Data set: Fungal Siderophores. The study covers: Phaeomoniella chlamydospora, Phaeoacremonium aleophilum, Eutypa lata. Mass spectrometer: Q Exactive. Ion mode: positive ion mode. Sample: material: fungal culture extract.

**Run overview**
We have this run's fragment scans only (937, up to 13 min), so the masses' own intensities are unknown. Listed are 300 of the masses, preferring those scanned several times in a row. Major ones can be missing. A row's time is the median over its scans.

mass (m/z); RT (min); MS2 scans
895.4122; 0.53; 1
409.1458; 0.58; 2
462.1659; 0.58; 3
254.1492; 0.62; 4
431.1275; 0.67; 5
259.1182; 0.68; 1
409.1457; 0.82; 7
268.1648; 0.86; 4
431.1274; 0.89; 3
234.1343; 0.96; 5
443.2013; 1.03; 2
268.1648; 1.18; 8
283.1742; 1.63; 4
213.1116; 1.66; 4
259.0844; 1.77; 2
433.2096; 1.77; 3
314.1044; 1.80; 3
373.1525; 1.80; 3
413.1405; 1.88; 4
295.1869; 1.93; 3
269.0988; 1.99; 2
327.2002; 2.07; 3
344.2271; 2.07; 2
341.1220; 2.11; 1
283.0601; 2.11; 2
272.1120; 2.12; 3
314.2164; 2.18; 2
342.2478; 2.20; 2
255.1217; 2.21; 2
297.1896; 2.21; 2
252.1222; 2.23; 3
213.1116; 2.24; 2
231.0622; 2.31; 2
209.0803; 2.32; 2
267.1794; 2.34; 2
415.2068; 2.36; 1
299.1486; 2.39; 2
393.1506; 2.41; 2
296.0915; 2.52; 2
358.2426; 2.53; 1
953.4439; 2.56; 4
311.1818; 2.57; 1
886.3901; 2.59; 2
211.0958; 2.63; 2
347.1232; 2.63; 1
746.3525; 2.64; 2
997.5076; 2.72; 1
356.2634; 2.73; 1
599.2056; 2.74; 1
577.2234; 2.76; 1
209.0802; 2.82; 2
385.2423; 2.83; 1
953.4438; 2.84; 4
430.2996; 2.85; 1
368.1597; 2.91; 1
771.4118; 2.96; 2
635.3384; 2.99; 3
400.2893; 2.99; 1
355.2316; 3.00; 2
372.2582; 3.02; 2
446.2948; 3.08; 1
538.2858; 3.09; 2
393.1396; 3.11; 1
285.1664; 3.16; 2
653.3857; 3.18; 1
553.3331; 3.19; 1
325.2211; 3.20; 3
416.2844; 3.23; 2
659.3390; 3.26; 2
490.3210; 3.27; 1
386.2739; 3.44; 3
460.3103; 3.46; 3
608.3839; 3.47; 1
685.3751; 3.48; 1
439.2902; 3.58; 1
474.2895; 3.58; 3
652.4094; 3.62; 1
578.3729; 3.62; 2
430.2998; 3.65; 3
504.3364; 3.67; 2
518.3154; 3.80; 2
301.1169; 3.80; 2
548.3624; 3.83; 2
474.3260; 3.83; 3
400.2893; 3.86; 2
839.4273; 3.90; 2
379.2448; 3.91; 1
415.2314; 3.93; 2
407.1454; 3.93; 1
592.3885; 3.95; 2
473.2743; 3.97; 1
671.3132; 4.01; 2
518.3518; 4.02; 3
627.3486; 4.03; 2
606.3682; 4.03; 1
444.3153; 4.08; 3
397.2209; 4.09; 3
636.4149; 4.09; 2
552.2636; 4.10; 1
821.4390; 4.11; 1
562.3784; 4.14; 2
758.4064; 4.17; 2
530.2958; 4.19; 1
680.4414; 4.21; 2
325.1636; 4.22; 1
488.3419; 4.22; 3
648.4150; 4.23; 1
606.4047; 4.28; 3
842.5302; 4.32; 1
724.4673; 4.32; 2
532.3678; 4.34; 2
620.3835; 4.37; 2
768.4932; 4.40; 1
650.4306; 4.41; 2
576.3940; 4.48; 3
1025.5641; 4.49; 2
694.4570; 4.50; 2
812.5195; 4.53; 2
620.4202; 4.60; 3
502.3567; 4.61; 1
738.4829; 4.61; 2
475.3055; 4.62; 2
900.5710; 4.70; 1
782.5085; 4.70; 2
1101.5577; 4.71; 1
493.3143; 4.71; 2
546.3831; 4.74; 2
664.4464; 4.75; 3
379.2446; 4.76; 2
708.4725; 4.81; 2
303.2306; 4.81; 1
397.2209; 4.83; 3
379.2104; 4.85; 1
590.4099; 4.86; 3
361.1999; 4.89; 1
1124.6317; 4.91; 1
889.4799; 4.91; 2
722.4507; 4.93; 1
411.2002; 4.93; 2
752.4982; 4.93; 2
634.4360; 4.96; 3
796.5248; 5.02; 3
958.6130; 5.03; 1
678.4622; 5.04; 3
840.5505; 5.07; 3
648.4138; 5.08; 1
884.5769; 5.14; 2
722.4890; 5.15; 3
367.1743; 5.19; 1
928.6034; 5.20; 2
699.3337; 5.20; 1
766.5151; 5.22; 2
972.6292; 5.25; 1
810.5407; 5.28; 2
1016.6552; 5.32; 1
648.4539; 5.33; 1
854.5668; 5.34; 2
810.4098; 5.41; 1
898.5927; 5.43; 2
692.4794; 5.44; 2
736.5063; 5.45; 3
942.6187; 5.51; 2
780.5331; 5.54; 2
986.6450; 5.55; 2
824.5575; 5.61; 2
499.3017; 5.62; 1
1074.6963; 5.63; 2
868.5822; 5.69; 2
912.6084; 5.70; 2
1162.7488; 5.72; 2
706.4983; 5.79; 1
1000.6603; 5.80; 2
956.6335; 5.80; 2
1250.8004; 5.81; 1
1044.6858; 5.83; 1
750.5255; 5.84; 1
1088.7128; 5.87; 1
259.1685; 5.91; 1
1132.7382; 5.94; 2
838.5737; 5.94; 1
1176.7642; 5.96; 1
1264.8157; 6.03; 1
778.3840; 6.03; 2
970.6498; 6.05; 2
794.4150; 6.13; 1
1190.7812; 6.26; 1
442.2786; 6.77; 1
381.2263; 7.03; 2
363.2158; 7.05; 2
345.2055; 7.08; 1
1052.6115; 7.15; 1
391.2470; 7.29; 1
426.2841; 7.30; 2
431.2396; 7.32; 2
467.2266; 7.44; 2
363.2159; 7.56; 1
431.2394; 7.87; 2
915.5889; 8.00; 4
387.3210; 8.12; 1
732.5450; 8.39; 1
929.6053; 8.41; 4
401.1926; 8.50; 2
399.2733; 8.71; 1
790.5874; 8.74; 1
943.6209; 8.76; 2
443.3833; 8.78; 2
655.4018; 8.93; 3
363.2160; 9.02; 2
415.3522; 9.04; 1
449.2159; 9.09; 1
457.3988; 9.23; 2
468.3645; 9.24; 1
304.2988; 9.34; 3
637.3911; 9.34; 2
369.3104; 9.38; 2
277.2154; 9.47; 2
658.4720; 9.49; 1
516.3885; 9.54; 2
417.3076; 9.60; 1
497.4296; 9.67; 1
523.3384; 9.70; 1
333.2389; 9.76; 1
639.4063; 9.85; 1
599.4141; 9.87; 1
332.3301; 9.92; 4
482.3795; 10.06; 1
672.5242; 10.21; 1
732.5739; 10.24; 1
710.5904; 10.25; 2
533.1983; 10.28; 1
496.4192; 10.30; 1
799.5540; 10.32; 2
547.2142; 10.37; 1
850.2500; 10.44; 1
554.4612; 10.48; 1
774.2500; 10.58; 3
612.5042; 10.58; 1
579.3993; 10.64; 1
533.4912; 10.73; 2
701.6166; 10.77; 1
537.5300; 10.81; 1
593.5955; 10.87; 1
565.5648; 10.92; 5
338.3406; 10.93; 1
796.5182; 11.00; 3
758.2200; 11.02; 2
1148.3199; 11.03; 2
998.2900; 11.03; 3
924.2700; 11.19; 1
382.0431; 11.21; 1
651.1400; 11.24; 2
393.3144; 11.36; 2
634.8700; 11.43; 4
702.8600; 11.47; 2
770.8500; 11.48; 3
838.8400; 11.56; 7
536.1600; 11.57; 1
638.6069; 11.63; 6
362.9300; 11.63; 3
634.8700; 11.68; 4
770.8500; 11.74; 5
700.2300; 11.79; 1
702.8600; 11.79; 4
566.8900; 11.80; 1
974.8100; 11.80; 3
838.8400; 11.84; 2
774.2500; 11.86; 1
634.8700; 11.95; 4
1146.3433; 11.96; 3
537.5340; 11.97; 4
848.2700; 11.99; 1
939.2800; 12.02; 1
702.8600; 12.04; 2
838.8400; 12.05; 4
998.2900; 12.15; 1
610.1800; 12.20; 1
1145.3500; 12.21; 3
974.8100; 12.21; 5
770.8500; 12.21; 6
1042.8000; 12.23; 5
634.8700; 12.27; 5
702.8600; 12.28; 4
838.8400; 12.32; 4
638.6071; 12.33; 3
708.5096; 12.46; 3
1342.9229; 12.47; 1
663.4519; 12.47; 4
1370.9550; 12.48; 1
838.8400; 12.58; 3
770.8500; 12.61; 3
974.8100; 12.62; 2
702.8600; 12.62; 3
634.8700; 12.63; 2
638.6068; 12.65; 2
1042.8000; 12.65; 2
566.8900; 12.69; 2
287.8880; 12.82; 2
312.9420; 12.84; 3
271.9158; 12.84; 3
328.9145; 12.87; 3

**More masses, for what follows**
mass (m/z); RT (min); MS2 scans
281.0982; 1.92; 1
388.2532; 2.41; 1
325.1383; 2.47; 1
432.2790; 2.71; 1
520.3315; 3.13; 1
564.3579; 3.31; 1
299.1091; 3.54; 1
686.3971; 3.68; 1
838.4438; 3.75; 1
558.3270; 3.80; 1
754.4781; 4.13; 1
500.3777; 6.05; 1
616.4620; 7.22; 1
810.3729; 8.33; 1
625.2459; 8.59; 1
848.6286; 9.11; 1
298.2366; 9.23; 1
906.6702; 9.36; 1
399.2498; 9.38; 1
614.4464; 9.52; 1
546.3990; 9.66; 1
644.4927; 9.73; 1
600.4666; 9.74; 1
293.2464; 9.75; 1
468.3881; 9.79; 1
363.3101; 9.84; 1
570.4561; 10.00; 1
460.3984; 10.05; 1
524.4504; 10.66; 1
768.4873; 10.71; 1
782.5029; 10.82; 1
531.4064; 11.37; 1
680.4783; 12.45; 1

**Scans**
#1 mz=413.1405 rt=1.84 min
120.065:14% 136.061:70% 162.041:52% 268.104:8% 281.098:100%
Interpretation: Neutral losses: C5H8O4 (an anhydropentose) to 281.098. Diagnostic: 136.061 protonated adenine. [M+H]+ of C15H20N6O8. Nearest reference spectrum N6-Threonylcarbamoyladenosine, CC(O)C(NC(=O)Nc1ncnc2c1ncn2C1OC(CO)C(O)C1O)C(=O)O; the fit is partial, so an isomer is as likely.

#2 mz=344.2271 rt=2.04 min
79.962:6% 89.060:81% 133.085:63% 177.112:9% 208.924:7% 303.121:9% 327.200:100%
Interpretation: C14H30O8, seen as [M+NH4]+; assigned to heptaethylene glycol, OCCOCCOCCOCCOCCOCCOCCO. Estimated probability 0.94. Class: Organooxygen compounds.
Structure candidates for C14H30O8 [M+NH4]+, most likely first:
  heptaethylene glycol, OCCOCCOCCOCCOCCOCCOCCO, p=94%
  something else, p=6%

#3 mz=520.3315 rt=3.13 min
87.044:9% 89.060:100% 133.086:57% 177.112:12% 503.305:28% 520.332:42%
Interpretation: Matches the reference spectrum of undecaethylene glycol. Formula C22H46O12, ion [M+NH4]+, structure OCCOCCOCCOCCOCCOCCOCCOCCOCCOCCOCCO.

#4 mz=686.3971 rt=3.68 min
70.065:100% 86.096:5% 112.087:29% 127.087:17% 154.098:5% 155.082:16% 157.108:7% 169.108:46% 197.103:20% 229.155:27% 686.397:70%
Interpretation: [M+H]+ of C33H51N9O7; a weak lead is CCC(C)C(NC(=O)C1CCCN1C(=O)C(Cc1ccccc1)NC(=O)C1CCCN1C(=O)CNC(=O)C(N)CCCNC(=N)N)C(=O)O or something close to it. Estimated probability 0.59. Class: Polypeptides.

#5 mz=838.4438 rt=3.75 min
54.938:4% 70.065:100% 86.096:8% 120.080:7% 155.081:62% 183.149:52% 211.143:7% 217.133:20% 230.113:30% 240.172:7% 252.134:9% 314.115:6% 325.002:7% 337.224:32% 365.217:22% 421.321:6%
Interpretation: [M+H]+ of C41H59N9O10; a weak lead is CCC(C)C(NC(=O)C1CCCN1C(=O)CNC(=O)C1CCCN1C(=O)C(Cc1ccccc1)NC(=O)C1CCCN1)C(=O)N1CCCC1C(=O)NC(CC(N)=O)C(=O)O or something close to it. Estimated probability 0.51. Class: Peptidomimetics.
Structure candidates for C41H59N9O10 [M+H]+, most likely first:
  CCC(C)C(NC(=O)C1CCCN1C(=O)CNC(=O)C1CCCN1C(=O)C(Cc1ccccc1)NC(=O)C1CCCN1)C(=O)N1CCCC1C(=O)NC(CC(N)=O)C(=O)O, p=42%
  CC(C)CC(NC(=O)C1CCCN1C(=O)CNC(=O)C1CCCN1C(=O)C(Cc1ccccc1)NC(=O)C1CCCN1)C(=O)N1CCCC1C(=O)NC(CC(N)=O)C(=O)O (in silico), p=3%
  something else, p=55%

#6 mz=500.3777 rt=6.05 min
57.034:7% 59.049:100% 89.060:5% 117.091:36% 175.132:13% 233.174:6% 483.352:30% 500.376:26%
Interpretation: Likely PPG (8), CC(O)COC(C)COC(C)COC(C)COC(C)COC(C)COC(C)COC(C)CO (C24H50O9, [M+NH4]+). Estimated probability 0.71. Class: Organooxygen compounds.
Structure candidates for C24H50O9 [M+NH4]+, most likely first:
  PPG (8), CC(O)COC(C)COC(C)COC(C)COC(C)COC(C)COC(C)COC(C)CO, p=71%
  CC(O)COC(C)COC(C)COC(C)COCC(C)OCC(C)OCC(C)OCC(C)O, p=6%
  something else, p=23%

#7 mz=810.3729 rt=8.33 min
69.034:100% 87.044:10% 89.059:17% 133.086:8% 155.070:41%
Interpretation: Likely CC(O)CC(=O)OC(C)CC(=O)OC(C)CC(=O)OC(C)CC(=O)OC(C)CC(=O)OC(C)CC(=O)OC(C)CC(=O)OC(C)CC(=O)OC(C)CC(=O)O (C36H56O19, [M+NH4]+). Estimated probability 0.71. Class: Carboxylic acids and derivatives.
Structure candidates for C36H56O19 [M+NH4]+, most likely first:
  CC(O)CC(=O)OC(C)CC(=O)OC(C)CC(=O)OC(C)CC(=O)OC(C)CC(=O)OC(C)CC(=O)OC(C)CC(=O)OC(C)CC(=O)OC(C)CC(=O)O, p=71%
  something else, p=29%

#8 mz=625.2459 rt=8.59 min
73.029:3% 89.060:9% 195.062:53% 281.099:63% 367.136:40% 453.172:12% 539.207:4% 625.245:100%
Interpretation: Tentatively CC1CC(=O)OC(C)CC(=O)OC(C)CC(=O)OC(C)CC(=O)OC(C)CC(=O)OC(C)CC(=O)OC(C)CC(=O)O1 (C28H42O14, [M+Na]+). Estimated probability 0.57. Class: Carboxylic acids and derivatives.
Structure candidates for C28H42O14 [M+Na]+, most likely first:
  CC1CC(=O)OC(C)CC(=O)OC(C)CC(=O)OC(C)CC(=O)OC(C)CC(=O)OC(C)CC(=O)OC(C)CC(=O)O1, p=57%
  CCC1OC(=O)C(CC)OC(=O)C(CC)OC(=O)C(CC)OC(=O)C(CC)OC(=O)C(CC)OC(=O)C(CC)OC1=O, p=6%
  something else, p=37%

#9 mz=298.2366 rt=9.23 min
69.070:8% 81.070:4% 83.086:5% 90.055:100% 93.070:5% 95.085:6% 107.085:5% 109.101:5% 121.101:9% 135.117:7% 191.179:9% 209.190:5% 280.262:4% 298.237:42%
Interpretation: Assigned ions: 191.179 C14H23+, 90.055 C3H8NO2+. A weak lead: FA 14:1 amide of alanine, C17H31NO3, [M+H]+. Estimated probability 0.76.

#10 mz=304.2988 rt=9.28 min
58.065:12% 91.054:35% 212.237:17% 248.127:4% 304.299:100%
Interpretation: Benzododecinium, CCCCCCCCCCCC[N+](C)(C)Cc1ccccc1 or a close isomer (C21H38N, [M]+). Estimated probability 0.97. Class: Benzene and substituted derivatives.

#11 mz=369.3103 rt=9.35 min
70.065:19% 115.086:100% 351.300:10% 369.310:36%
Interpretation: Fragment formulas: 351.300 C21H39N2O2+, 115.086 C5H11N2O+, 70.065 C4H8N+. [M+H-H2O]+ of C21H42N2O4; a weak lead is 3-hydroxyhexadecanoyl ornithine, CCCCCCCCCCCCCC(O)CC(=O)NC(CCCN)C(=O)O or something close to it. Estimated probability 0.66. Class: Carboxylic acids and derivatives.
Structure candidates, most likely first:
  3-hydroxyhexadecanoyl ornithine, CCCCCCCCCCCCCC(O)CC(=O)NC(CCCN)C(=O)O as [M+H-H2O]+, p=6%
  3-hydroxy-N-[(3R)-2-oxopiperidin-3-yl]hexadecanamide, CCCCCCCCCCCCCC(O)CC(=O)NC1CCCNC1=O as [M+H]+, p=5%
  something else, p=89%

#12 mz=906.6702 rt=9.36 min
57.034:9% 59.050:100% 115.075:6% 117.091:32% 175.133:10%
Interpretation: Likely CC(O)COC(C)COC(C)COC(C)COC(C)COC(C)COC(C)COC(C)COC(C)COC(C)COC(C)COC(C)COC(C)COC(C)COC(C)CO (C45H92O16, [M+NH4]+). Estimated probability 0.78. Class: Organooxygen compounds.
Structure candidates for C45H92O16 [M+NH4]+, most likely first:
  CC(O)COC(C)COC(C)COC(C)COC(C)COC(C)COC(C)COC(C)COC(C)COC(C)COC(C)COC(C)COC(C)COC(C)COC(C)CO, p=78%
  something else, p=22%

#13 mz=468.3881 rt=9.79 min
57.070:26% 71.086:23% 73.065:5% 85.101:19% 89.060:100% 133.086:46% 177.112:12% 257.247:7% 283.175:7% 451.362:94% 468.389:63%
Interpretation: Assigned product ions: 451.362 C24H51O7+, 85.101 C6H13+, 71.086 C5H11+, 57.070 C4H9+. [M+NH4]+ of C24H50O7; a weak lead is Hexaethylene glycol monododecyl ether, CCCCCCCCCCCCOCCOCCOCCOCCOCCOCCO or something close to it. Estimated probability 0.56. Class: Organooxygen compounds.

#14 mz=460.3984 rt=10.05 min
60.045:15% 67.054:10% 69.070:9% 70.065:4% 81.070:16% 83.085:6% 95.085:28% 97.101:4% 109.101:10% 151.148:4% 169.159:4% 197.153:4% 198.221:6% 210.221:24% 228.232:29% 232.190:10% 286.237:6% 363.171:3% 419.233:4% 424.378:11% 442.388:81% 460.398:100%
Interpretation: A weak lead: Cer 26:0;O4, C26H53NO5, [M+H]+. Estimated probability 0.54.

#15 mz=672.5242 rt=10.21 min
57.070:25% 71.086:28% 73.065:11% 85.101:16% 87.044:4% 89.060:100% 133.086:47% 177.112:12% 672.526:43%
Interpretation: Assigned product ions: 177.112 C8H17O4+, 133.086 C6H13O3+, 89.060 C4H9O2+, 85.101 C6H13+, 71.086 C5H11+, 57.070 C4H9+. [M+NH4]+ of C34H70O11; a weak lead is CCCCCCCCCCCCCCOCCOCCOCCOCCOCCOCCOCCOCCOCCOCCO or something close to it. Estimated probability 0.60.

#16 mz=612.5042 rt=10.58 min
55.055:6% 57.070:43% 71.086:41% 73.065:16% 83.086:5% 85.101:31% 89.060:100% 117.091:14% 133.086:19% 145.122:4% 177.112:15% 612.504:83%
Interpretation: [M+NH4]+ of C32H66O9; a weak lead is CCCCCCCCCCCCOCCOCCOCCOCCOCCOCCOCCOCCOCCCC or something close to it. Estimated probability 0.65. Class: Organooxygen compounds.

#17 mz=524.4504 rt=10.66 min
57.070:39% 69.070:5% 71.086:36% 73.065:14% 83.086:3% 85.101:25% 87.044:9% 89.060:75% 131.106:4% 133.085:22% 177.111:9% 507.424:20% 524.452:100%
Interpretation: [M+NH4]+ of C28H58O7; a weak lead is CCCCCCCCCCCCCCCCOCCOCCOCCOCCOCCOCCO or something close to it. Estimated probability 0.66. Class: Organooxygen compounds.

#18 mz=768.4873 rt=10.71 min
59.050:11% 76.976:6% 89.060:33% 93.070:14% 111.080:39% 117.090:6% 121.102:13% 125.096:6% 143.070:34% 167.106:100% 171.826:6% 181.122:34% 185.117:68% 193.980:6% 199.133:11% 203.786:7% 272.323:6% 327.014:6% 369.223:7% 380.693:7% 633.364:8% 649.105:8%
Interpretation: Assigned product ions: 185.117 C10H17O3+, 167.106 C10H15O2+, 111.080 C7H11O+. [M+NH4]+ of C41H66O12. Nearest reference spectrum Monactin, CCC1CC2CCC(O2)C(C)C(=O)OC(C)CC2CCC(O2)C(C)C(=O)OC(C)CC2CCC(O2)C(C)C(=O)OC(C)CC2CCC(O2)C(C)C(=O)O1; the fit is partial, so an isomer is as likely.

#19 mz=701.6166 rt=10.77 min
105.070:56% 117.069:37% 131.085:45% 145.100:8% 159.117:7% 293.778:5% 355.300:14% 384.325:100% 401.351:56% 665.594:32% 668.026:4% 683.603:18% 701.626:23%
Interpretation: [M+H]+ of C44H80N2O4; a weak lead is CCCCCCC(O)CCCCCCCCCCC(=O)NCc1cccc(CNC(=O)CCCCCCCCCCC(O)CCCCCC)c1 or something close to it. Estimated probability 0.52. Class: Fatty Acyls.

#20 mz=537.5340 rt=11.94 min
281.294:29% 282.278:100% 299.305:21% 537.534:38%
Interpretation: Fragments: 299.305 C18H39N2O+, 282.278 C18H36NO+, 281.294 C18H37N2+. [M+H]+ of C34H68N2O2; probably N-[2-(hexadecanoylamino)ethyl]hexadecanamide, CCCCCCCCCCCCCCCC(=O)NCCNC(=O)CCCCCCCCCCCCCCC or a near isomer. Estimated probability 0.73. Class: Fatty Acyls.

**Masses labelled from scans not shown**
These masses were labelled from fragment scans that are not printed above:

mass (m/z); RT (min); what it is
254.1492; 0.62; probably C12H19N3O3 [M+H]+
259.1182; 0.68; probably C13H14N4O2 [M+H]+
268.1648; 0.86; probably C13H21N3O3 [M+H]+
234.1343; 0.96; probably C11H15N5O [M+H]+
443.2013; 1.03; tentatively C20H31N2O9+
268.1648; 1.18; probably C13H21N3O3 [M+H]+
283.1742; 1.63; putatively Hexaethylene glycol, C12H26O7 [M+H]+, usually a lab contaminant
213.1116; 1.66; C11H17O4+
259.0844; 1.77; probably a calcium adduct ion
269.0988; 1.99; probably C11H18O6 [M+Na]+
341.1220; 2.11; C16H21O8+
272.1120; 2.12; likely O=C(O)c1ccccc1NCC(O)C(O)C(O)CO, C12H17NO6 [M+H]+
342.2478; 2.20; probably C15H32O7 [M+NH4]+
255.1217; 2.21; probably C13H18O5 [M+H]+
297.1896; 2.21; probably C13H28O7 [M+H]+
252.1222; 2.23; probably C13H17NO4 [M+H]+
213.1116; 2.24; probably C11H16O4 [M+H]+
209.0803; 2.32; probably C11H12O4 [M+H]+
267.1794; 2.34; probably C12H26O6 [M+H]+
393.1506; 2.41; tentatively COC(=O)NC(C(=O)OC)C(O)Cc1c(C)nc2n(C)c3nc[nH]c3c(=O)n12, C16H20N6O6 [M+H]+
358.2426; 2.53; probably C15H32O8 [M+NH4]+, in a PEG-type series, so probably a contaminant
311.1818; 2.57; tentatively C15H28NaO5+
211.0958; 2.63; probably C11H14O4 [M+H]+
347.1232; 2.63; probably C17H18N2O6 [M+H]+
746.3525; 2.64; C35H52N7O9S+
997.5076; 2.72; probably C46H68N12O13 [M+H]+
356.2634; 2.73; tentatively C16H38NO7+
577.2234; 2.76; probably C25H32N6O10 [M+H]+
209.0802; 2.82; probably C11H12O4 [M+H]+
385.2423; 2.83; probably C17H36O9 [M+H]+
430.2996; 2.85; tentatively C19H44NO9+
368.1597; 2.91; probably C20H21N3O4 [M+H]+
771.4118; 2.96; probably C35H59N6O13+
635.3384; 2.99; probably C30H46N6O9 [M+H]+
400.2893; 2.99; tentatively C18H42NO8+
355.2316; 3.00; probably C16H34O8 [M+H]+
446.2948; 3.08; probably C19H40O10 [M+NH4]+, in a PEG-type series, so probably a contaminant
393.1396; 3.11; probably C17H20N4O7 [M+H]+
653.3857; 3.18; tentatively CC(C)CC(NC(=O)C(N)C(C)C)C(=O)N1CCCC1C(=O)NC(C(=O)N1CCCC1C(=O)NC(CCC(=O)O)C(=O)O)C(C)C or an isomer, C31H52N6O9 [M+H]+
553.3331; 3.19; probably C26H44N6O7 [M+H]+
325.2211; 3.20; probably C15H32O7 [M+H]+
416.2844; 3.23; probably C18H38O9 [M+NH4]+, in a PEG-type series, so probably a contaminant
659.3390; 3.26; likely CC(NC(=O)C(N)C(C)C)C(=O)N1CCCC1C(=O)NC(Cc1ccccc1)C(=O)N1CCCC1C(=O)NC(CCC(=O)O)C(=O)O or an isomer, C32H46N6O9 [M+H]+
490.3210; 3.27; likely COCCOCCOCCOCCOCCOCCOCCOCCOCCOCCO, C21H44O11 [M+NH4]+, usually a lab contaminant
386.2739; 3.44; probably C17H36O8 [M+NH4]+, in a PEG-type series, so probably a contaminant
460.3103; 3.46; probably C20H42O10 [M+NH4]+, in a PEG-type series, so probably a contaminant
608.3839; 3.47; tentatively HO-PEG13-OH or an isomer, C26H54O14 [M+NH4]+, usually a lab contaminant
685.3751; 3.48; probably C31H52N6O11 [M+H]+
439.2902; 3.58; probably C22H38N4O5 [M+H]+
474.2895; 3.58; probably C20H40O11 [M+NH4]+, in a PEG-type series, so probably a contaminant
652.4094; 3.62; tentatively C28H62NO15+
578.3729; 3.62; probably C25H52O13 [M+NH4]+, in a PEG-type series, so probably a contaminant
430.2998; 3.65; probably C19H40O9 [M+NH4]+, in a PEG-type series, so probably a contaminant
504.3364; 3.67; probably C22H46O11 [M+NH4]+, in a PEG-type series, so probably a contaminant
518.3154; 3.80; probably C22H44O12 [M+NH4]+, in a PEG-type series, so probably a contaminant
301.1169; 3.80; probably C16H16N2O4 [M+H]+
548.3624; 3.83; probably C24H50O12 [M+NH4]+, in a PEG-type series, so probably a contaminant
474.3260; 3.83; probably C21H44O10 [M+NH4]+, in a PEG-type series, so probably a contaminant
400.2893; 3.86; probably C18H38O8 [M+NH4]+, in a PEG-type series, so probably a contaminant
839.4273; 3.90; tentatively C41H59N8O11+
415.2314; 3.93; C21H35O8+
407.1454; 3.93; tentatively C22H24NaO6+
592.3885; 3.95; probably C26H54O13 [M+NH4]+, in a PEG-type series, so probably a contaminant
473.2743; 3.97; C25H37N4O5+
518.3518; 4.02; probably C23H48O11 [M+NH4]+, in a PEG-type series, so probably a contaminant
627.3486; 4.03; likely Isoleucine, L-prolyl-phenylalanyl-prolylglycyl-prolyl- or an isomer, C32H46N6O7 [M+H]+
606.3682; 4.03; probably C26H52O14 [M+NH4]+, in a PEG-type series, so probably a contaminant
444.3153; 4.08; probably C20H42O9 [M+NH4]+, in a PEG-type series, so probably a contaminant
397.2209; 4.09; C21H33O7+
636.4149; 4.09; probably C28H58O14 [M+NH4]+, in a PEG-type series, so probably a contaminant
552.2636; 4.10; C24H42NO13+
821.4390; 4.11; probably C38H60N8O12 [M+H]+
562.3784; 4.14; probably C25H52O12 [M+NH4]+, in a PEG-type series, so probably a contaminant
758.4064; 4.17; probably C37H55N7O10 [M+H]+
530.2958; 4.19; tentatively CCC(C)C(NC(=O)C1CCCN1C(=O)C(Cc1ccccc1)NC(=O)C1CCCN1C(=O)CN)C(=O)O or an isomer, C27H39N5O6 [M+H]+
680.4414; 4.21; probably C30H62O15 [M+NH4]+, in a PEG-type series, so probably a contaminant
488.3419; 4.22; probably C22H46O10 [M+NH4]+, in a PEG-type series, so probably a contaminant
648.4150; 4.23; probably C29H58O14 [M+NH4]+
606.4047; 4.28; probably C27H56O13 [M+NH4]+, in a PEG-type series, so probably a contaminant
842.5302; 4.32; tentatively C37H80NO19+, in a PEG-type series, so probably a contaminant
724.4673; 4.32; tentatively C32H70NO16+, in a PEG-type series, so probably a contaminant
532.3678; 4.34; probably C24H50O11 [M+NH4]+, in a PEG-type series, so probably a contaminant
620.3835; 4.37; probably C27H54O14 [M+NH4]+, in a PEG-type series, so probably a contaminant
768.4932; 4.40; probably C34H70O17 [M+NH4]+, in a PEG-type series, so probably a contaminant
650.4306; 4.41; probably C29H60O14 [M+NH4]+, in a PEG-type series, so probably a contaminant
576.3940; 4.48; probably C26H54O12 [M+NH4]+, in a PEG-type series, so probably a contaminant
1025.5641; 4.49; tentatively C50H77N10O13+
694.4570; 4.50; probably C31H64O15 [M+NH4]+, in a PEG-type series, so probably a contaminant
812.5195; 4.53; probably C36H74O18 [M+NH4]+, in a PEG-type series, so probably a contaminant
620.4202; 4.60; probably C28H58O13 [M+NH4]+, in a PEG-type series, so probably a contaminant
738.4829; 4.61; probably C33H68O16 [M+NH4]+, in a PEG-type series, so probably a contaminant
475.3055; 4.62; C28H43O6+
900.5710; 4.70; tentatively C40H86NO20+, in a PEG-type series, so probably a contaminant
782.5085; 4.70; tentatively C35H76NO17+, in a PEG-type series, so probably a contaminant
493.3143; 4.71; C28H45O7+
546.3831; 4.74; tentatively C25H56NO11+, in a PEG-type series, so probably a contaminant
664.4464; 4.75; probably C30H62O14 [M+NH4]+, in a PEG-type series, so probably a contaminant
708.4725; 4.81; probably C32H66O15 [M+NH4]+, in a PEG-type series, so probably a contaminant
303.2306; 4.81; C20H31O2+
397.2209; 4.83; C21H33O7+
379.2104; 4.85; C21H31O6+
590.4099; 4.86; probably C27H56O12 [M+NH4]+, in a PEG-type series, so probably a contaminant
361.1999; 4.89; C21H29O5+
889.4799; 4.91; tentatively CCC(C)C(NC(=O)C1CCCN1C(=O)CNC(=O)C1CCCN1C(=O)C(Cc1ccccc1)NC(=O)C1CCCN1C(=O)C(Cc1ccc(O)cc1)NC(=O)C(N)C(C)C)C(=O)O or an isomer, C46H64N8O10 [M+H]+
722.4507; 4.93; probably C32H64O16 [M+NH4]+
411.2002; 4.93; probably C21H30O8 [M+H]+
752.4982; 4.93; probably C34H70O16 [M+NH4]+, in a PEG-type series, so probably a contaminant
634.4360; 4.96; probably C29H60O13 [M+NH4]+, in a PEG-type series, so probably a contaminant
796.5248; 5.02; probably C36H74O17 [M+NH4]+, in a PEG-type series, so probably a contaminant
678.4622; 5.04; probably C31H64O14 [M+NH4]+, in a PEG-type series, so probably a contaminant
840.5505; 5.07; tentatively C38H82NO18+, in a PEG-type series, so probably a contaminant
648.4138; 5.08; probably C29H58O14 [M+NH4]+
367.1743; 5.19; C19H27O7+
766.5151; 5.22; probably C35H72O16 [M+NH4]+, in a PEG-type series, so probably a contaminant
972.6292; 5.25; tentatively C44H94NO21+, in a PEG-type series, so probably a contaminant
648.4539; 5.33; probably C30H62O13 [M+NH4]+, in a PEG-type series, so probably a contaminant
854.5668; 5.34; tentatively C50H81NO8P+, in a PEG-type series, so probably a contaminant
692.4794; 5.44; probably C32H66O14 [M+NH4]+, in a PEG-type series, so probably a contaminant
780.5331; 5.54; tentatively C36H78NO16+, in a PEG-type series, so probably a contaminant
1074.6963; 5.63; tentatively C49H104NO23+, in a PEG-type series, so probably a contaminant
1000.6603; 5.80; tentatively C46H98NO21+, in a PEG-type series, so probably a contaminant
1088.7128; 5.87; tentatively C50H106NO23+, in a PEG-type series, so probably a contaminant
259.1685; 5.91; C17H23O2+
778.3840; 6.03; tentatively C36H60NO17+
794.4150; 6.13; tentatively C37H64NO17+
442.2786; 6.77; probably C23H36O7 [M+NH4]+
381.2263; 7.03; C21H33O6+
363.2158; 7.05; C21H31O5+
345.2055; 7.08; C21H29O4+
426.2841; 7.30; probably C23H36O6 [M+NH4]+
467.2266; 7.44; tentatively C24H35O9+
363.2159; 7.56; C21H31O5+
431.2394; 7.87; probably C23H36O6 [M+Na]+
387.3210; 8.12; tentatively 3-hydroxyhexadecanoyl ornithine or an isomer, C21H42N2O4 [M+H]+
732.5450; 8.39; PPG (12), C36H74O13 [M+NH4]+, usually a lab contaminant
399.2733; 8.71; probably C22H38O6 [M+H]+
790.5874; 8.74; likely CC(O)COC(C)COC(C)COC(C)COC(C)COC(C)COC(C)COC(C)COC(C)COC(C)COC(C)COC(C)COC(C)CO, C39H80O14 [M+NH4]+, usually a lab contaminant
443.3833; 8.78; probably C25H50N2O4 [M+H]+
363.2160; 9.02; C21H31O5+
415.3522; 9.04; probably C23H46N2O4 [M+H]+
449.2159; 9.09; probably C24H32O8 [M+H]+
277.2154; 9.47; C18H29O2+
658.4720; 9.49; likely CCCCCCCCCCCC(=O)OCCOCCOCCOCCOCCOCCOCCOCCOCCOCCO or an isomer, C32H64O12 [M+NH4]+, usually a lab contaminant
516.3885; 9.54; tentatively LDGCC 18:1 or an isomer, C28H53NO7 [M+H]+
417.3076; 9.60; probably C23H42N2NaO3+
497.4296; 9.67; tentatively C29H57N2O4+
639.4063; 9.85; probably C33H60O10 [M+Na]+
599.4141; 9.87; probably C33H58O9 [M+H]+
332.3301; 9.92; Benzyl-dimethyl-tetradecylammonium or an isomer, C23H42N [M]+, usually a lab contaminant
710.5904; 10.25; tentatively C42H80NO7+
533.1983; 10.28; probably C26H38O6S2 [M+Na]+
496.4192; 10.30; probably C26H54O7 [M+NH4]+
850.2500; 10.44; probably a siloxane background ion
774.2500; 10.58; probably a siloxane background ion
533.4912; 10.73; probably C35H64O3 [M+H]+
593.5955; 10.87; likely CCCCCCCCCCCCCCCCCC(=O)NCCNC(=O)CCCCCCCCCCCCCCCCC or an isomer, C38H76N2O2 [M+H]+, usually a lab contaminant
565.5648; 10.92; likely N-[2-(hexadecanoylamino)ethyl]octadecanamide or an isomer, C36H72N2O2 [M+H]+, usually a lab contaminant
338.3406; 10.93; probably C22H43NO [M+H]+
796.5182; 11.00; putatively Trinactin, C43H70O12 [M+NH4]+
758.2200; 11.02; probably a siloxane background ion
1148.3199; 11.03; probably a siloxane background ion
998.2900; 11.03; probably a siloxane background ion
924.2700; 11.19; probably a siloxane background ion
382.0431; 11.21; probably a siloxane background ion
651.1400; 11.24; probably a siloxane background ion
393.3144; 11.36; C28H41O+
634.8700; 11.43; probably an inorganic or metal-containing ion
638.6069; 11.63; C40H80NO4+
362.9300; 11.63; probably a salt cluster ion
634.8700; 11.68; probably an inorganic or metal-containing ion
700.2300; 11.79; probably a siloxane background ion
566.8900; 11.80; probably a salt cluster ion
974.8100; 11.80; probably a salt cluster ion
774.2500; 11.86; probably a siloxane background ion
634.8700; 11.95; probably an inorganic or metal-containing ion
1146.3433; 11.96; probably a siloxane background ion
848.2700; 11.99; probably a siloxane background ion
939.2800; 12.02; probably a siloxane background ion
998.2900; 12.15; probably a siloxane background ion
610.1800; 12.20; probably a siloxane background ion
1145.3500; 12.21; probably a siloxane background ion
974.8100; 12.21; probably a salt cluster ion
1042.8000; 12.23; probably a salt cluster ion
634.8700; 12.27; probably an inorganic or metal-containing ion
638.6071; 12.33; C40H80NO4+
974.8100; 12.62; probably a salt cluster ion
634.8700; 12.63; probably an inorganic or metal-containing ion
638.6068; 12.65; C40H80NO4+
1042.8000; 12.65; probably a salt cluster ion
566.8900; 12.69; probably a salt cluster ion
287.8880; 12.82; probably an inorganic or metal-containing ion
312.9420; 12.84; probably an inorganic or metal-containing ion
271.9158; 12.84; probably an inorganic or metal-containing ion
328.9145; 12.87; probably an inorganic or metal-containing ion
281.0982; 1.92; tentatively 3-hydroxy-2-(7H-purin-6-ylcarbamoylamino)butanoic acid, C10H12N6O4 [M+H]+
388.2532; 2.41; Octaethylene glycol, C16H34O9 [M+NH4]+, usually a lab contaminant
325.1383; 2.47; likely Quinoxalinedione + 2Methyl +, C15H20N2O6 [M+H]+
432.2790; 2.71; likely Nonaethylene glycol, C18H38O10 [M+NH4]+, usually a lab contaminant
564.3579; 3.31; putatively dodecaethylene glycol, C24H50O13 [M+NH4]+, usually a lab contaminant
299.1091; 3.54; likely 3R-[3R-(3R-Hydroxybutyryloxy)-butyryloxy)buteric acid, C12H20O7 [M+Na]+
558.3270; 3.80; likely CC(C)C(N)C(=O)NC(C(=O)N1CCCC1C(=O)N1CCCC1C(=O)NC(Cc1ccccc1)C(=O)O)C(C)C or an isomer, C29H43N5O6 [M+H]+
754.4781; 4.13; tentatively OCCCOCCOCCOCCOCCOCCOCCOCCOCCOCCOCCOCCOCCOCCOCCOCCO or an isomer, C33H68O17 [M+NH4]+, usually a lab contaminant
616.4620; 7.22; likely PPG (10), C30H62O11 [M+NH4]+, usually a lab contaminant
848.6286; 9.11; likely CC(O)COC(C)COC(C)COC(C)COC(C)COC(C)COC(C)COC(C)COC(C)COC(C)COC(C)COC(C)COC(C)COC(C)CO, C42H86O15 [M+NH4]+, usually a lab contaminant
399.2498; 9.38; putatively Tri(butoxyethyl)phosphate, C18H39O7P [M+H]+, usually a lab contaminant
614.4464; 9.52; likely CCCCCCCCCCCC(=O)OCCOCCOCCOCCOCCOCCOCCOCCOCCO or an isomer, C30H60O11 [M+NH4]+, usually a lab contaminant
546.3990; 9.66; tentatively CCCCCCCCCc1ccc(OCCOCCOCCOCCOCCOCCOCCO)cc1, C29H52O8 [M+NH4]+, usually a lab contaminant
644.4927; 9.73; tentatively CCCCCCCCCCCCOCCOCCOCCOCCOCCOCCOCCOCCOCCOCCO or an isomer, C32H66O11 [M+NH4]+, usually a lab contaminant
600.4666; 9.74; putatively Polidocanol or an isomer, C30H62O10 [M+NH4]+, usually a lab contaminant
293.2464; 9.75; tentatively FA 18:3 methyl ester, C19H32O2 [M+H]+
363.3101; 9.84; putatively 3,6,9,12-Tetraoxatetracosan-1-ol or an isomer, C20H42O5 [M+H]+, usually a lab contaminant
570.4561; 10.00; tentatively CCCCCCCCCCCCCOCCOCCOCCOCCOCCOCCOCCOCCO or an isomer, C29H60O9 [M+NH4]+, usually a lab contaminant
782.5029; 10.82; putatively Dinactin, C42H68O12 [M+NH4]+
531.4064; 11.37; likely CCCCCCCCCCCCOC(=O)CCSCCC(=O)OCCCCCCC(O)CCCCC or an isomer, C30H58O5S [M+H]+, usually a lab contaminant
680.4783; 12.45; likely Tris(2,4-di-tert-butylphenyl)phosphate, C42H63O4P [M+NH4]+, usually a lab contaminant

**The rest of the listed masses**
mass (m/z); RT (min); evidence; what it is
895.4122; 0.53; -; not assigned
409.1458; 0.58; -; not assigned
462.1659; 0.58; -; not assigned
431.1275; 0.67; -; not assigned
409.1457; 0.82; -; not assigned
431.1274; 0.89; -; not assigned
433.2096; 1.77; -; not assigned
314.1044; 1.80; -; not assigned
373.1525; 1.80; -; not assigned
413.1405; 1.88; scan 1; tentatively N6-Threonylcarbamoyladenosine or an isomer, C15H20N6O8 [M+H]+
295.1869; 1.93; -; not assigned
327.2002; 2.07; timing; probably [M+H]+ of the molecule that gives 344.2271 (heptaethylene glycol), usually a lab contaminant
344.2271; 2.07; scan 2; heptaethylene glycol, C14H30O8 [M+NH4]+, usually a lab contaminant
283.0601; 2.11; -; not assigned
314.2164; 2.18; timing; probably [M+NH4]+ of the molecule that gives 297.1896 (C13H28O7)
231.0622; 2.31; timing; probably [M+Na]+ of the molecule that gives 209.0803 (C11H12O4)
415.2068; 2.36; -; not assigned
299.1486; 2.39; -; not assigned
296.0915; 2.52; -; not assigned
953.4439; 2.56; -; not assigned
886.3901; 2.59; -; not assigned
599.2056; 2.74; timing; probably [M+Na]+ of the molecule that gives 577.2234 (C25H32N6O10)
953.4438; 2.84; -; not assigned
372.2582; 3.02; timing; probably [M+NH4]+ of the molecule that gives 355.2316 (C16H34O8)
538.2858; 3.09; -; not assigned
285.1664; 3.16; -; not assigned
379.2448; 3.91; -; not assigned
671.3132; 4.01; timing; probably [M+2Na-H]+ of the molecule that gives 627.3486 (C32H46N6O7)
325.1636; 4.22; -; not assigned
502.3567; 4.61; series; probably a PEG-type polymer or detergent, in a series with steps of C2H4O
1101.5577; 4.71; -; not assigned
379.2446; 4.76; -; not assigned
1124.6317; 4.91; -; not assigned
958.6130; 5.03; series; probably a PEG-type polymer or detergent, in a series with steps of C2H4O
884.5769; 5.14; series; probably a PEG-type polymer or detergent, in a series with steps of C2H4O
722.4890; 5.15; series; probably a PEG-type polymer or detergent, in a series with steps of C2H4O
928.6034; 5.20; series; probably a PEG-type polymer or detergent, in a series with steps of C2H4O
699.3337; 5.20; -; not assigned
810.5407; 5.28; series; probably a PEG-type polymer or detergent, in a series with steps of C2H4O
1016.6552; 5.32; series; probably a PEG-type polymer or detergent, in a series with steps of C2H4O
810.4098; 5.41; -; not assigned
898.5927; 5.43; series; probably a PEG-type polymer or detergent, in a series with steps of C2H4O
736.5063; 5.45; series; probably a PEG-type polymer or detergent, in a series with steps of C2H4O
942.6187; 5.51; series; probably a PEG-type polymer or detergent, in a series with steps of C2H4O
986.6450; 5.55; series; probably a PEG-type polymer or detergent, in a series with steps of C2H4O
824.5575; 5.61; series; probably a PEG-type polymer or detergent, in a series with steps of C2H4O
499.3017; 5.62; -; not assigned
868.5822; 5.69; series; probably a PEG-type polymer or detergent, in a series with steps of C2H4O
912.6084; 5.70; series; probably a PEG-type polymer or detergent, in a series with steps of C2H4O
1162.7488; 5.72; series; probably a PEG-type polymer or detergent, in a series with steps of C2H4O
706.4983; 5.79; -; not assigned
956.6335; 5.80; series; probably a PEG-type polymer or detergent, in a series with steps of C2H4O
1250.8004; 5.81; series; probably a PEG-type polymer or detergent, in a series with steps of C2H4O
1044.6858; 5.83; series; probably a PEG-type polymer or detergent, in a series with steps of C2H4O
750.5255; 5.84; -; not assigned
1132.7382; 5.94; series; probably a PEG-type polymer or detergent, in a series with steps of C2H4O
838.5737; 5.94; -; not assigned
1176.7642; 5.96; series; probably a PEG-type polymer or detergent, in a series with steps of C2H4O
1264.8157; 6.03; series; probably a PEG-type polymer or detergent, in a series with steps of C2H4O
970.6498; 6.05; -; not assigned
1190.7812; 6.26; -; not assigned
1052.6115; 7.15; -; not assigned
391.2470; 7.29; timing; probably [M+H-H2O]+ of the molecule that gives 426.2841 (C23H36O6)
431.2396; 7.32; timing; probably [M+Na]+ of the molecule that gives 426.2841 (C23H36O6)
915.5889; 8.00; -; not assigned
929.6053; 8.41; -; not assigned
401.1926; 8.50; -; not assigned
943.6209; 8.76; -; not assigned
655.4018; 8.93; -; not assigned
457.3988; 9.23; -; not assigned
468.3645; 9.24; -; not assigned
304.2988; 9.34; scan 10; Benzododecinium or an isomer, C21H38N [M]+, usually a lab contaminant
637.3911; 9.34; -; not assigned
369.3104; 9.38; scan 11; tentatively 3-hydroxyhexadecanoyl ornithine or an isomer, C21H42N2O4 [M+H-H2O]+
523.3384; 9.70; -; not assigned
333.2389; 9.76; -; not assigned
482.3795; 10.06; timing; probably [M+Na]+ of the molecule that gives 460.3984 (tentatively Cer 26:0;O4)
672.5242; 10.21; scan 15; tentatively CCCCCCCCCCCCCCOCCOCCOCCOCCOCCOCCOCCOCCOCCOCCO or an isomer, C34H70O11 [M+NH4]+, usually a lab contaminant
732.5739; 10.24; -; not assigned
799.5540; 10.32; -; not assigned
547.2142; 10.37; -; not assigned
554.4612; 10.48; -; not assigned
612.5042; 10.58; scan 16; tentatively CCCCCCCCCCCCOCCOCCOCCOCCOCCOCCOCCOCCOCCCC or an isomer, C32H66O9 [M+NH4]+, usually a lab contaminant
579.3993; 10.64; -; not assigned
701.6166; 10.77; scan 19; tentatively CCCCCCC(O)CCCCCCCCCCC(=O)NCc1cccc(CNC(=O)CCCCCCCCCCC(O)CCCCCC)c1 or an isomer, C44H80N2O4 [M+H]+, usually a lab contaminant
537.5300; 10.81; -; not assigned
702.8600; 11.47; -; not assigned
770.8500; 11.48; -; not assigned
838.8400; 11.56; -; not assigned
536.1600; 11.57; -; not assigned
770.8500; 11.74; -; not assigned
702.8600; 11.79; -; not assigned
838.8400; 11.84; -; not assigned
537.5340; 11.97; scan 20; likely N-[2-(hexadecanoylamino)ethyl]hexadecanamide or an isomer, C34H68N2O2 [M+H]+, usually a lab contaminant
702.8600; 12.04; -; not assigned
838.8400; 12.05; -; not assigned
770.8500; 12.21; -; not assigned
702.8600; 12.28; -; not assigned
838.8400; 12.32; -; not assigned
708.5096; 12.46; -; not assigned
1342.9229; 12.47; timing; probably [2M+NH4]+ of the molecule that gives 680.4783 (likely Tris(2,4-di-tert-butylphenyl)phosphate), usually a lab contaminant
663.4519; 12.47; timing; probably [M+H]+ of the molecule that gives 680.4783 (likely Tris(2,4-di-tert-butylphenyl)phosphate), usually a lab contaminant
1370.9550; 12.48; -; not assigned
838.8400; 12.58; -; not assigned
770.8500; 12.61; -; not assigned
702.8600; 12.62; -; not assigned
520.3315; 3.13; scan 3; putatively undecaethylene glycol, C22H46O12 [M+NH4]+, usually a lab contaminant
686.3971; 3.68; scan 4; tentatively CCC(C)C(NC(=O)C1CCCN1C(=O)C(Cc1ccccc1)NC(=O)C1CCCN1C(=O)CNC(=O)C(N)CCCNC(=N)N)C(=O)O or an isomer, C33H51N9O7 [M+H]+
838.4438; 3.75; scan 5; tentatively CCC(C)C(NC(=O)C1CCCN1C(=O)CNC(=O)C1CCCN1C(=O)C(Cc1ccccc1)NC(=O)C1CCCN1)C(=O)N1CCCC1C(=O)NC(CC(N)=O)C(=O)O or an isomer, C41H59N9O10 [M+H]+
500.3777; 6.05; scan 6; likely PPG (8), C24H50O9 [M+NH4]+, usually a lab contaminant
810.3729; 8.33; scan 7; likely CC(O)CC(=O)OC(C)CC(=O)OC(C)CC(=O)OC(C)CC(=O)OC(C)CC(=O)OC(C)CC(=O)OC(C)CC(=O)OC(C)CC(=O)OC(C)CC(=O)O, C36H56O19 [M+NH4]+, usually a lab contaminant
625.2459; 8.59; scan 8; tentatively CC1CC(=O)OC(C)CC(=O)OC(C)CC(=O)OC(C)CC(=O)OC(C)CC(=O)OC(C)CC(=O)OC(C)CC(=O)O1, C28H42O14 [M+Na]+, usually a lab contaminant
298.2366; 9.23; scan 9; tentatively FA 14:1 amide of alanine, C17H31NO3 [M+H]+
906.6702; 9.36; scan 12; likely CC(O)COC(C)COC(C)COC(C)COC(C)COC(C)COC(C)COC(C)COC(C)COC(C)COC(C)COC(C)COC(C)COC(C)COC(C)CO, C45H92O16 [M+NH4]+, usually a lab contaminant
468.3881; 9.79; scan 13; tentatively Hexaethylene glycol monododecyl ether or an isomer, C24H50O7 [M+NH4]+, usually a lab contaminant
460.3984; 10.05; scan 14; tentatively Cer 26:0;O4, C26H53NO5 [M+H]+
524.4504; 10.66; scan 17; tentatively CCCCCCCCCCCCCCCCOCCOCCOCCOCCOCCOCCO or an isomer, C28H58O7 [M+NH4]+, usually a lab contaminant
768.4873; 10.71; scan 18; tentatively Monactin or an isomer, C41H66O12 [M+NH4]+

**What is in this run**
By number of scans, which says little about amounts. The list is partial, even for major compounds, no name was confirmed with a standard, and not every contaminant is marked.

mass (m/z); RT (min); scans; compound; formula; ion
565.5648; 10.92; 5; likely N-[2-(hexadecanoylamino)ethyl]octadecanamide or an isomer, usually a lab contaminant; C36H72N2O2; [M+H]+
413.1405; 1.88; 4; tentatively N6-Threonylcarbamoyladenosine or an isomer; C15H20N6O8; [M+H]+
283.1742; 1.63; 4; putatively Hexaethylene glycol, usually a lab contaminant; C12H26O7; [M+H]+
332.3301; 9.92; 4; Benzyl-dimethyl-tetradecylammonium or an isomer, usually a lab contaminant; C23H42N; [M]+
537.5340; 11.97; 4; likely N-[2-(hexadecanoylamino)ethyl]hexadecanamide or an isomer, usually a lab contaminant; C34H68N2O2; [M+H]+
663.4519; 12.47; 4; likely Tris(2,4-di-tert-butylphenyl)phosphate, usually a lab contaminant; C42H63O4P; probably [M+H]+
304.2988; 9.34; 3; Benzododecinium or an isomer, usually a lab contaminant; C21H38N; [M]+
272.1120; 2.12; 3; likely O=C(O)c1ccccc1NCC(O)C(O)C(O)CO; C12H17NO6; [M+H]+
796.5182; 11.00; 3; putatively Trinactin; C43H70O12; [M+NH4]+
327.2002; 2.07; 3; heptaethylene glycol, usually a lab contaminant; C14H30O8; probably [M+H]+
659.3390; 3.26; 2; likely CC(NC(=O)C(N)C(C)C)C(=O)N1CCCC1C(=O)NC(Cc1ccccc1)C(=O)N1CCCC1C(=O)NC(CCC(=O)O)C(=O)O or an isomer; C32H46N6O9; [M+H]+
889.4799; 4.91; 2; tentatively CCC(C)C(NC(=O)C1CCCN1C(=O)CNC(=O)C1CCCN1C(=O)C(Cc1ccccc1)NC(=O)C1CCCN1C(=O)C(Cc1ccc(O)cc1)NC(=O)C(N)C(C)C)C(=O)O or an isomer; C46H64N8O10; [M+H]+
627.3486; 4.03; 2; likely Isoleucine, L-prolyl-phenylalanyl-prolylglycyl-prolyl- or an isomer; C32H46N6O7; [M+H]+
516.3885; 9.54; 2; tentatively LDGCC 18:1 or an isomer; C28H53NO7; [M+H]+
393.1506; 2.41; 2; tentatively COC(=O)NC(C(=O)OC)C(O)Cc1c(C)nc2n(C)c3nc[nH]c3c(=O)n12; C16H20N6O6; [M+H]+
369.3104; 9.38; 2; tentatively 3-hydroxyhexadecanoyl ornithine or an isomer; C21H42N2O4; [M+H-H2O]+
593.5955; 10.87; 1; likely CCCCCCCCCCCCCCCCCC(=O)NCCNC(=O)CCCCCCCCCCCCCCCCC or an isomer, usually a lab contaminant; C38H76N2O2; [M+H]+
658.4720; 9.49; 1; likely CCCCCCCCCCCC(=O)OCCOCCOCCOCCOCCOCCOCCOCCOCCOCCO or an isomer, usually a lab contaminant; C32H64O12; [M+NH4]+
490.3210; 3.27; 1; likely COCCOCCOCCOCCOCCOCCOCCOCCOCCOCCO, usually a lab contaminant; C21H44O11; [M+NH4]+
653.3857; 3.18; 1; tentatively CC(C)CC(NC(=O)C(N)C(C)C)C(=O)N1CCCC1C(=O)NC(C(=O)N1CCCC1C(=O)NC(CCC(=O)O)C(=O)O)C(C)C or an isomer; C31H52N6O9; [M+H]+
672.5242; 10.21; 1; tentatively CCCCCCCCCCCCCCOCCOCCOCCOCCOCCOCCOCCOCCOCCOCCO or an isomer, usually a lab contaminant; C34H70O11; [M+NH4]+
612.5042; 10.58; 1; tentatively CCCCCCCCCCCCOCCOCCOCCOCCOCCOCCOCCOCCOCCCC or an isomer, usually a lab contaminant; C32H66O9; [M+NH4]+
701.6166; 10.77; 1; tentatively CCCCCCC(O)CCCCCCCCCCC(=O)NCc1cccc(CNC(=O)CCCCCCCCCCC(O)CCCCCC)c1 or an isomer, usually a lab contaminant; C44H80N2O4; [M+H]+
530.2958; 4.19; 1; tentatively CCC(C)C(NC(=O)C1CCCN1C(=O)C(Cc1ccccc1)NC(=O)C1CCCN1C(=O)CN)C(=O)O or an isomer; C27H39N5O6; [M+H]+
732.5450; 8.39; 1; PPG (12), usually a lab contaminant; C36H74O13; [M+NH4]+
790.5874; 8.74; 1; likely CC(O)COC(C)COC(C)COC(C)COC(C)COC(C)COC(C)COC(C)COC(C)COC(C)COC(C)COC(C)COC(C)CO, usually a lab contaminant; C39H80O14; [M+NH4]+
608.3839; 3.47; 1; tentatively HO-PEG13-OH or an isomer, usually a lab contaminant; C26H54O14; [M+NH4]+
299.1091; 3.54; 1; likely 3R-[3R-(3R-Hydroxybutyryloxy)-butyryloxy)buteric acid; C12H20O7; [M+Na]+
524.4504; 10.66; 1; tentatively CCCCCCCCCCCCCCCCOCCOCCOCCOCCOCCOCCO or an isomer, usually a lab contaminant; C28H58O7; [M+NH4]+
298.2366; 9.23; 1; tentatively FA 14:1 amide of alanine; C17H31NO3; [M+H]+
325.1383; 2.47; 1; likely Quinoxalinedione + 2Methyl +; C15H20N2O6; [M+H]+
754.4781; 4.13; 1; tentatively OCCCOCCOCCOCCOCCOCCOCCOCCOCCOCCOCCOCCOCCOCCOCCOCCO or an isomer, usually a lab contaminant; C33H68O17; [M+NH4]+
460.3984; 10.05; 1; tentatively Cer 26:0;O4; C26H53NO5; [M+H]+
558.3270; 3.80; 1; likely CC(C)C(N)C(=O)NC(C(=O)N1CCCC1C(=O)N1CCCC1C(=O)NC(Cc1ccccc1)C(=O)O)C(C)C or an isomer; C29H43N5O6; [M+H]+
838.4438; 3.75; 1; tentatively CCC(C)C(NC(=O)C1CCCN1C(=O)CNC(=O)C1CCCN1C(=O)C(Cc1ccccc1)NC(=O)C1CCCN1)C(=O)N1CCCC1C(=O)NC(CC(N)=O)C(=O)O or an isomer; C41H59N9O10; [M+H]+
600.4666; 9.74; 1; putatively Polidocanol or an isomer, usually a lab contaminant; C30H62O10; [M+NH4]+
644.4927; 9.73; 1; tentatively CCCCCCCCCCCCOCCOCCOCCOCCOCCOCCOCCOCCOCCOCCO or an isomer, usually a lab contaminant; C32H66O11; [M+NH4]+
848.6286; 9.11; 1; likely CC(O)COC(C)COC(C)COC(C)COC(C)COC(C)COC(C)COC(C)COC(C)COC(C)COC(C)COC(C)COC(C)COC(C)CO, usually a lab contaminant; C42H86O15; [M+NH4]+
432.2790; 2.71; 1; likely Nonaethylene glycol, usually a lab contaminant; C18H38O10; [M+NH4]+
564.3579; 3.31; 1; putatively dodecaethylene glycol, usually a lab contaminant; C24H50O13; [M+NH4]+
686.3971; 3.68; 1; tentatively CCC(C)C(NC(=O)C1CCCN1C(=O)C(Cc1ccccc1)NC(=O)C1CCCN1C(=O)CNC(=O)C(N)CCCNC(=N)N)C(=O)O or an isomer; C33H51N9O7; [M+H]+
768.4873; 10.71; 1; tentatively Monactin or an isomer; C41H66O12; [M+NH4]+
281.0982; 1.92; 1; tentatively 3-hydroxy-2-(7H-purin-6-ylcarbamoylamino)butanoic acid; C10H12N6O4; [M+H]+
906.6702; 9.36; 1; likely CC(O)COC(C)COC(C)COC(C)COC(C)COC(C)COC(C)COC(C)COC(C)COC(C)COC(C)COC(C)COC(C)COC(C)COC(C)CO, usually a lab contaminant; C45H92O16; [M+NH4]+
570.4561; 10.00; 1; tentatively CCCCCCCCCCCCCOCCOCCOCCOCCOCCOCCOCCOCCO or an isomer, usually a lab contaminant; C29H60O9; [M+NH4]+
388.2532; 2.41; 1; Octaethylene glycol, usually a lab contaminant; C16H34O9; [M+NH4]+
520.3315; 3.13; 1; putatively undecaethylene glycol, usually a lab contaminant; C22H46O12; [M+NH4]+
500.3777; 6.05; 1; likely PPG (8), usually a lab contaminant; C24H50O9; [M+NH4]+
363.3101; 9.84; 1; putatively 3,6,9,12-Tetraoxatetracosan-1-ol or an isomer, usually a lab contaminant; C20H42O5; [M+H]+
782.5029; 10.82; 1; putatively Dinactin; C42H68O12; [M+NH4]+
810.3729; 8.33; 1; likely CC(O)CC(=O)OC(C)CC(=O)OC(C)CC(=O)OC(C)CC(=O)OC(C)CC(=O)OC(C)CC(=O)OC(C)CC(=O)OC(C)CC(=O)OC(C)CC(=O)O, usually a lab contaminant; C36H56O19; [M+NH4]+
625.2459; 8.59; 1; tentatively CC1CC(=O)OC(C)CC(=O)OC(C)CC(=O)OC(C)CC(=O)OC(C)CC(=O)OC(C)CC(=O)OC(C)CC(=O)O1, usually a lab contaminant; C28H42O14; [M+Na]+
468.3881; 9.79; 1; tentatively Hexaethylene glycol monododecyl ether or an isomer, usually a lab contaminant; C24H50O7; [M+NH4]+
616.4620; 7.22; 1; likely PPG (10), usually a lab contaminant; C30H62O11; [M+NH4]+
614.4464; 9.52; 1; likely CCCCCCCCCCCC(=O)OCCOCCOCCOCCOCCOCCOCCOCCOCCO or an isomer, usually a lab contaminant; C30H60O11; [M+NH4]+
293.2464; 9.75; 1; tentatively FA 18:3 methyl ester; C19H32O2; [M+H]+
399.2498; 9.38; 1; putatively Tri(butoxyethyl)phosphate, usually a lab contaminant; C18H39O7P; [M+H]+
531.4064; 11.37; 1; likely CCCCCCCCCCCCOC(=O)CCSCCC(=O)OCCCCCCC(O)CCCCC or an isomer, usually a lab contaminant; C30H58O5S; [M+H]+
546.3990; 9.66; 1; tentatively CCCCCCCCCc1ccc(OCCOCCOCCOCCOCCOCCOCCO)cc1, usually a lab contaminant; C29H52O8; [M+NH4]+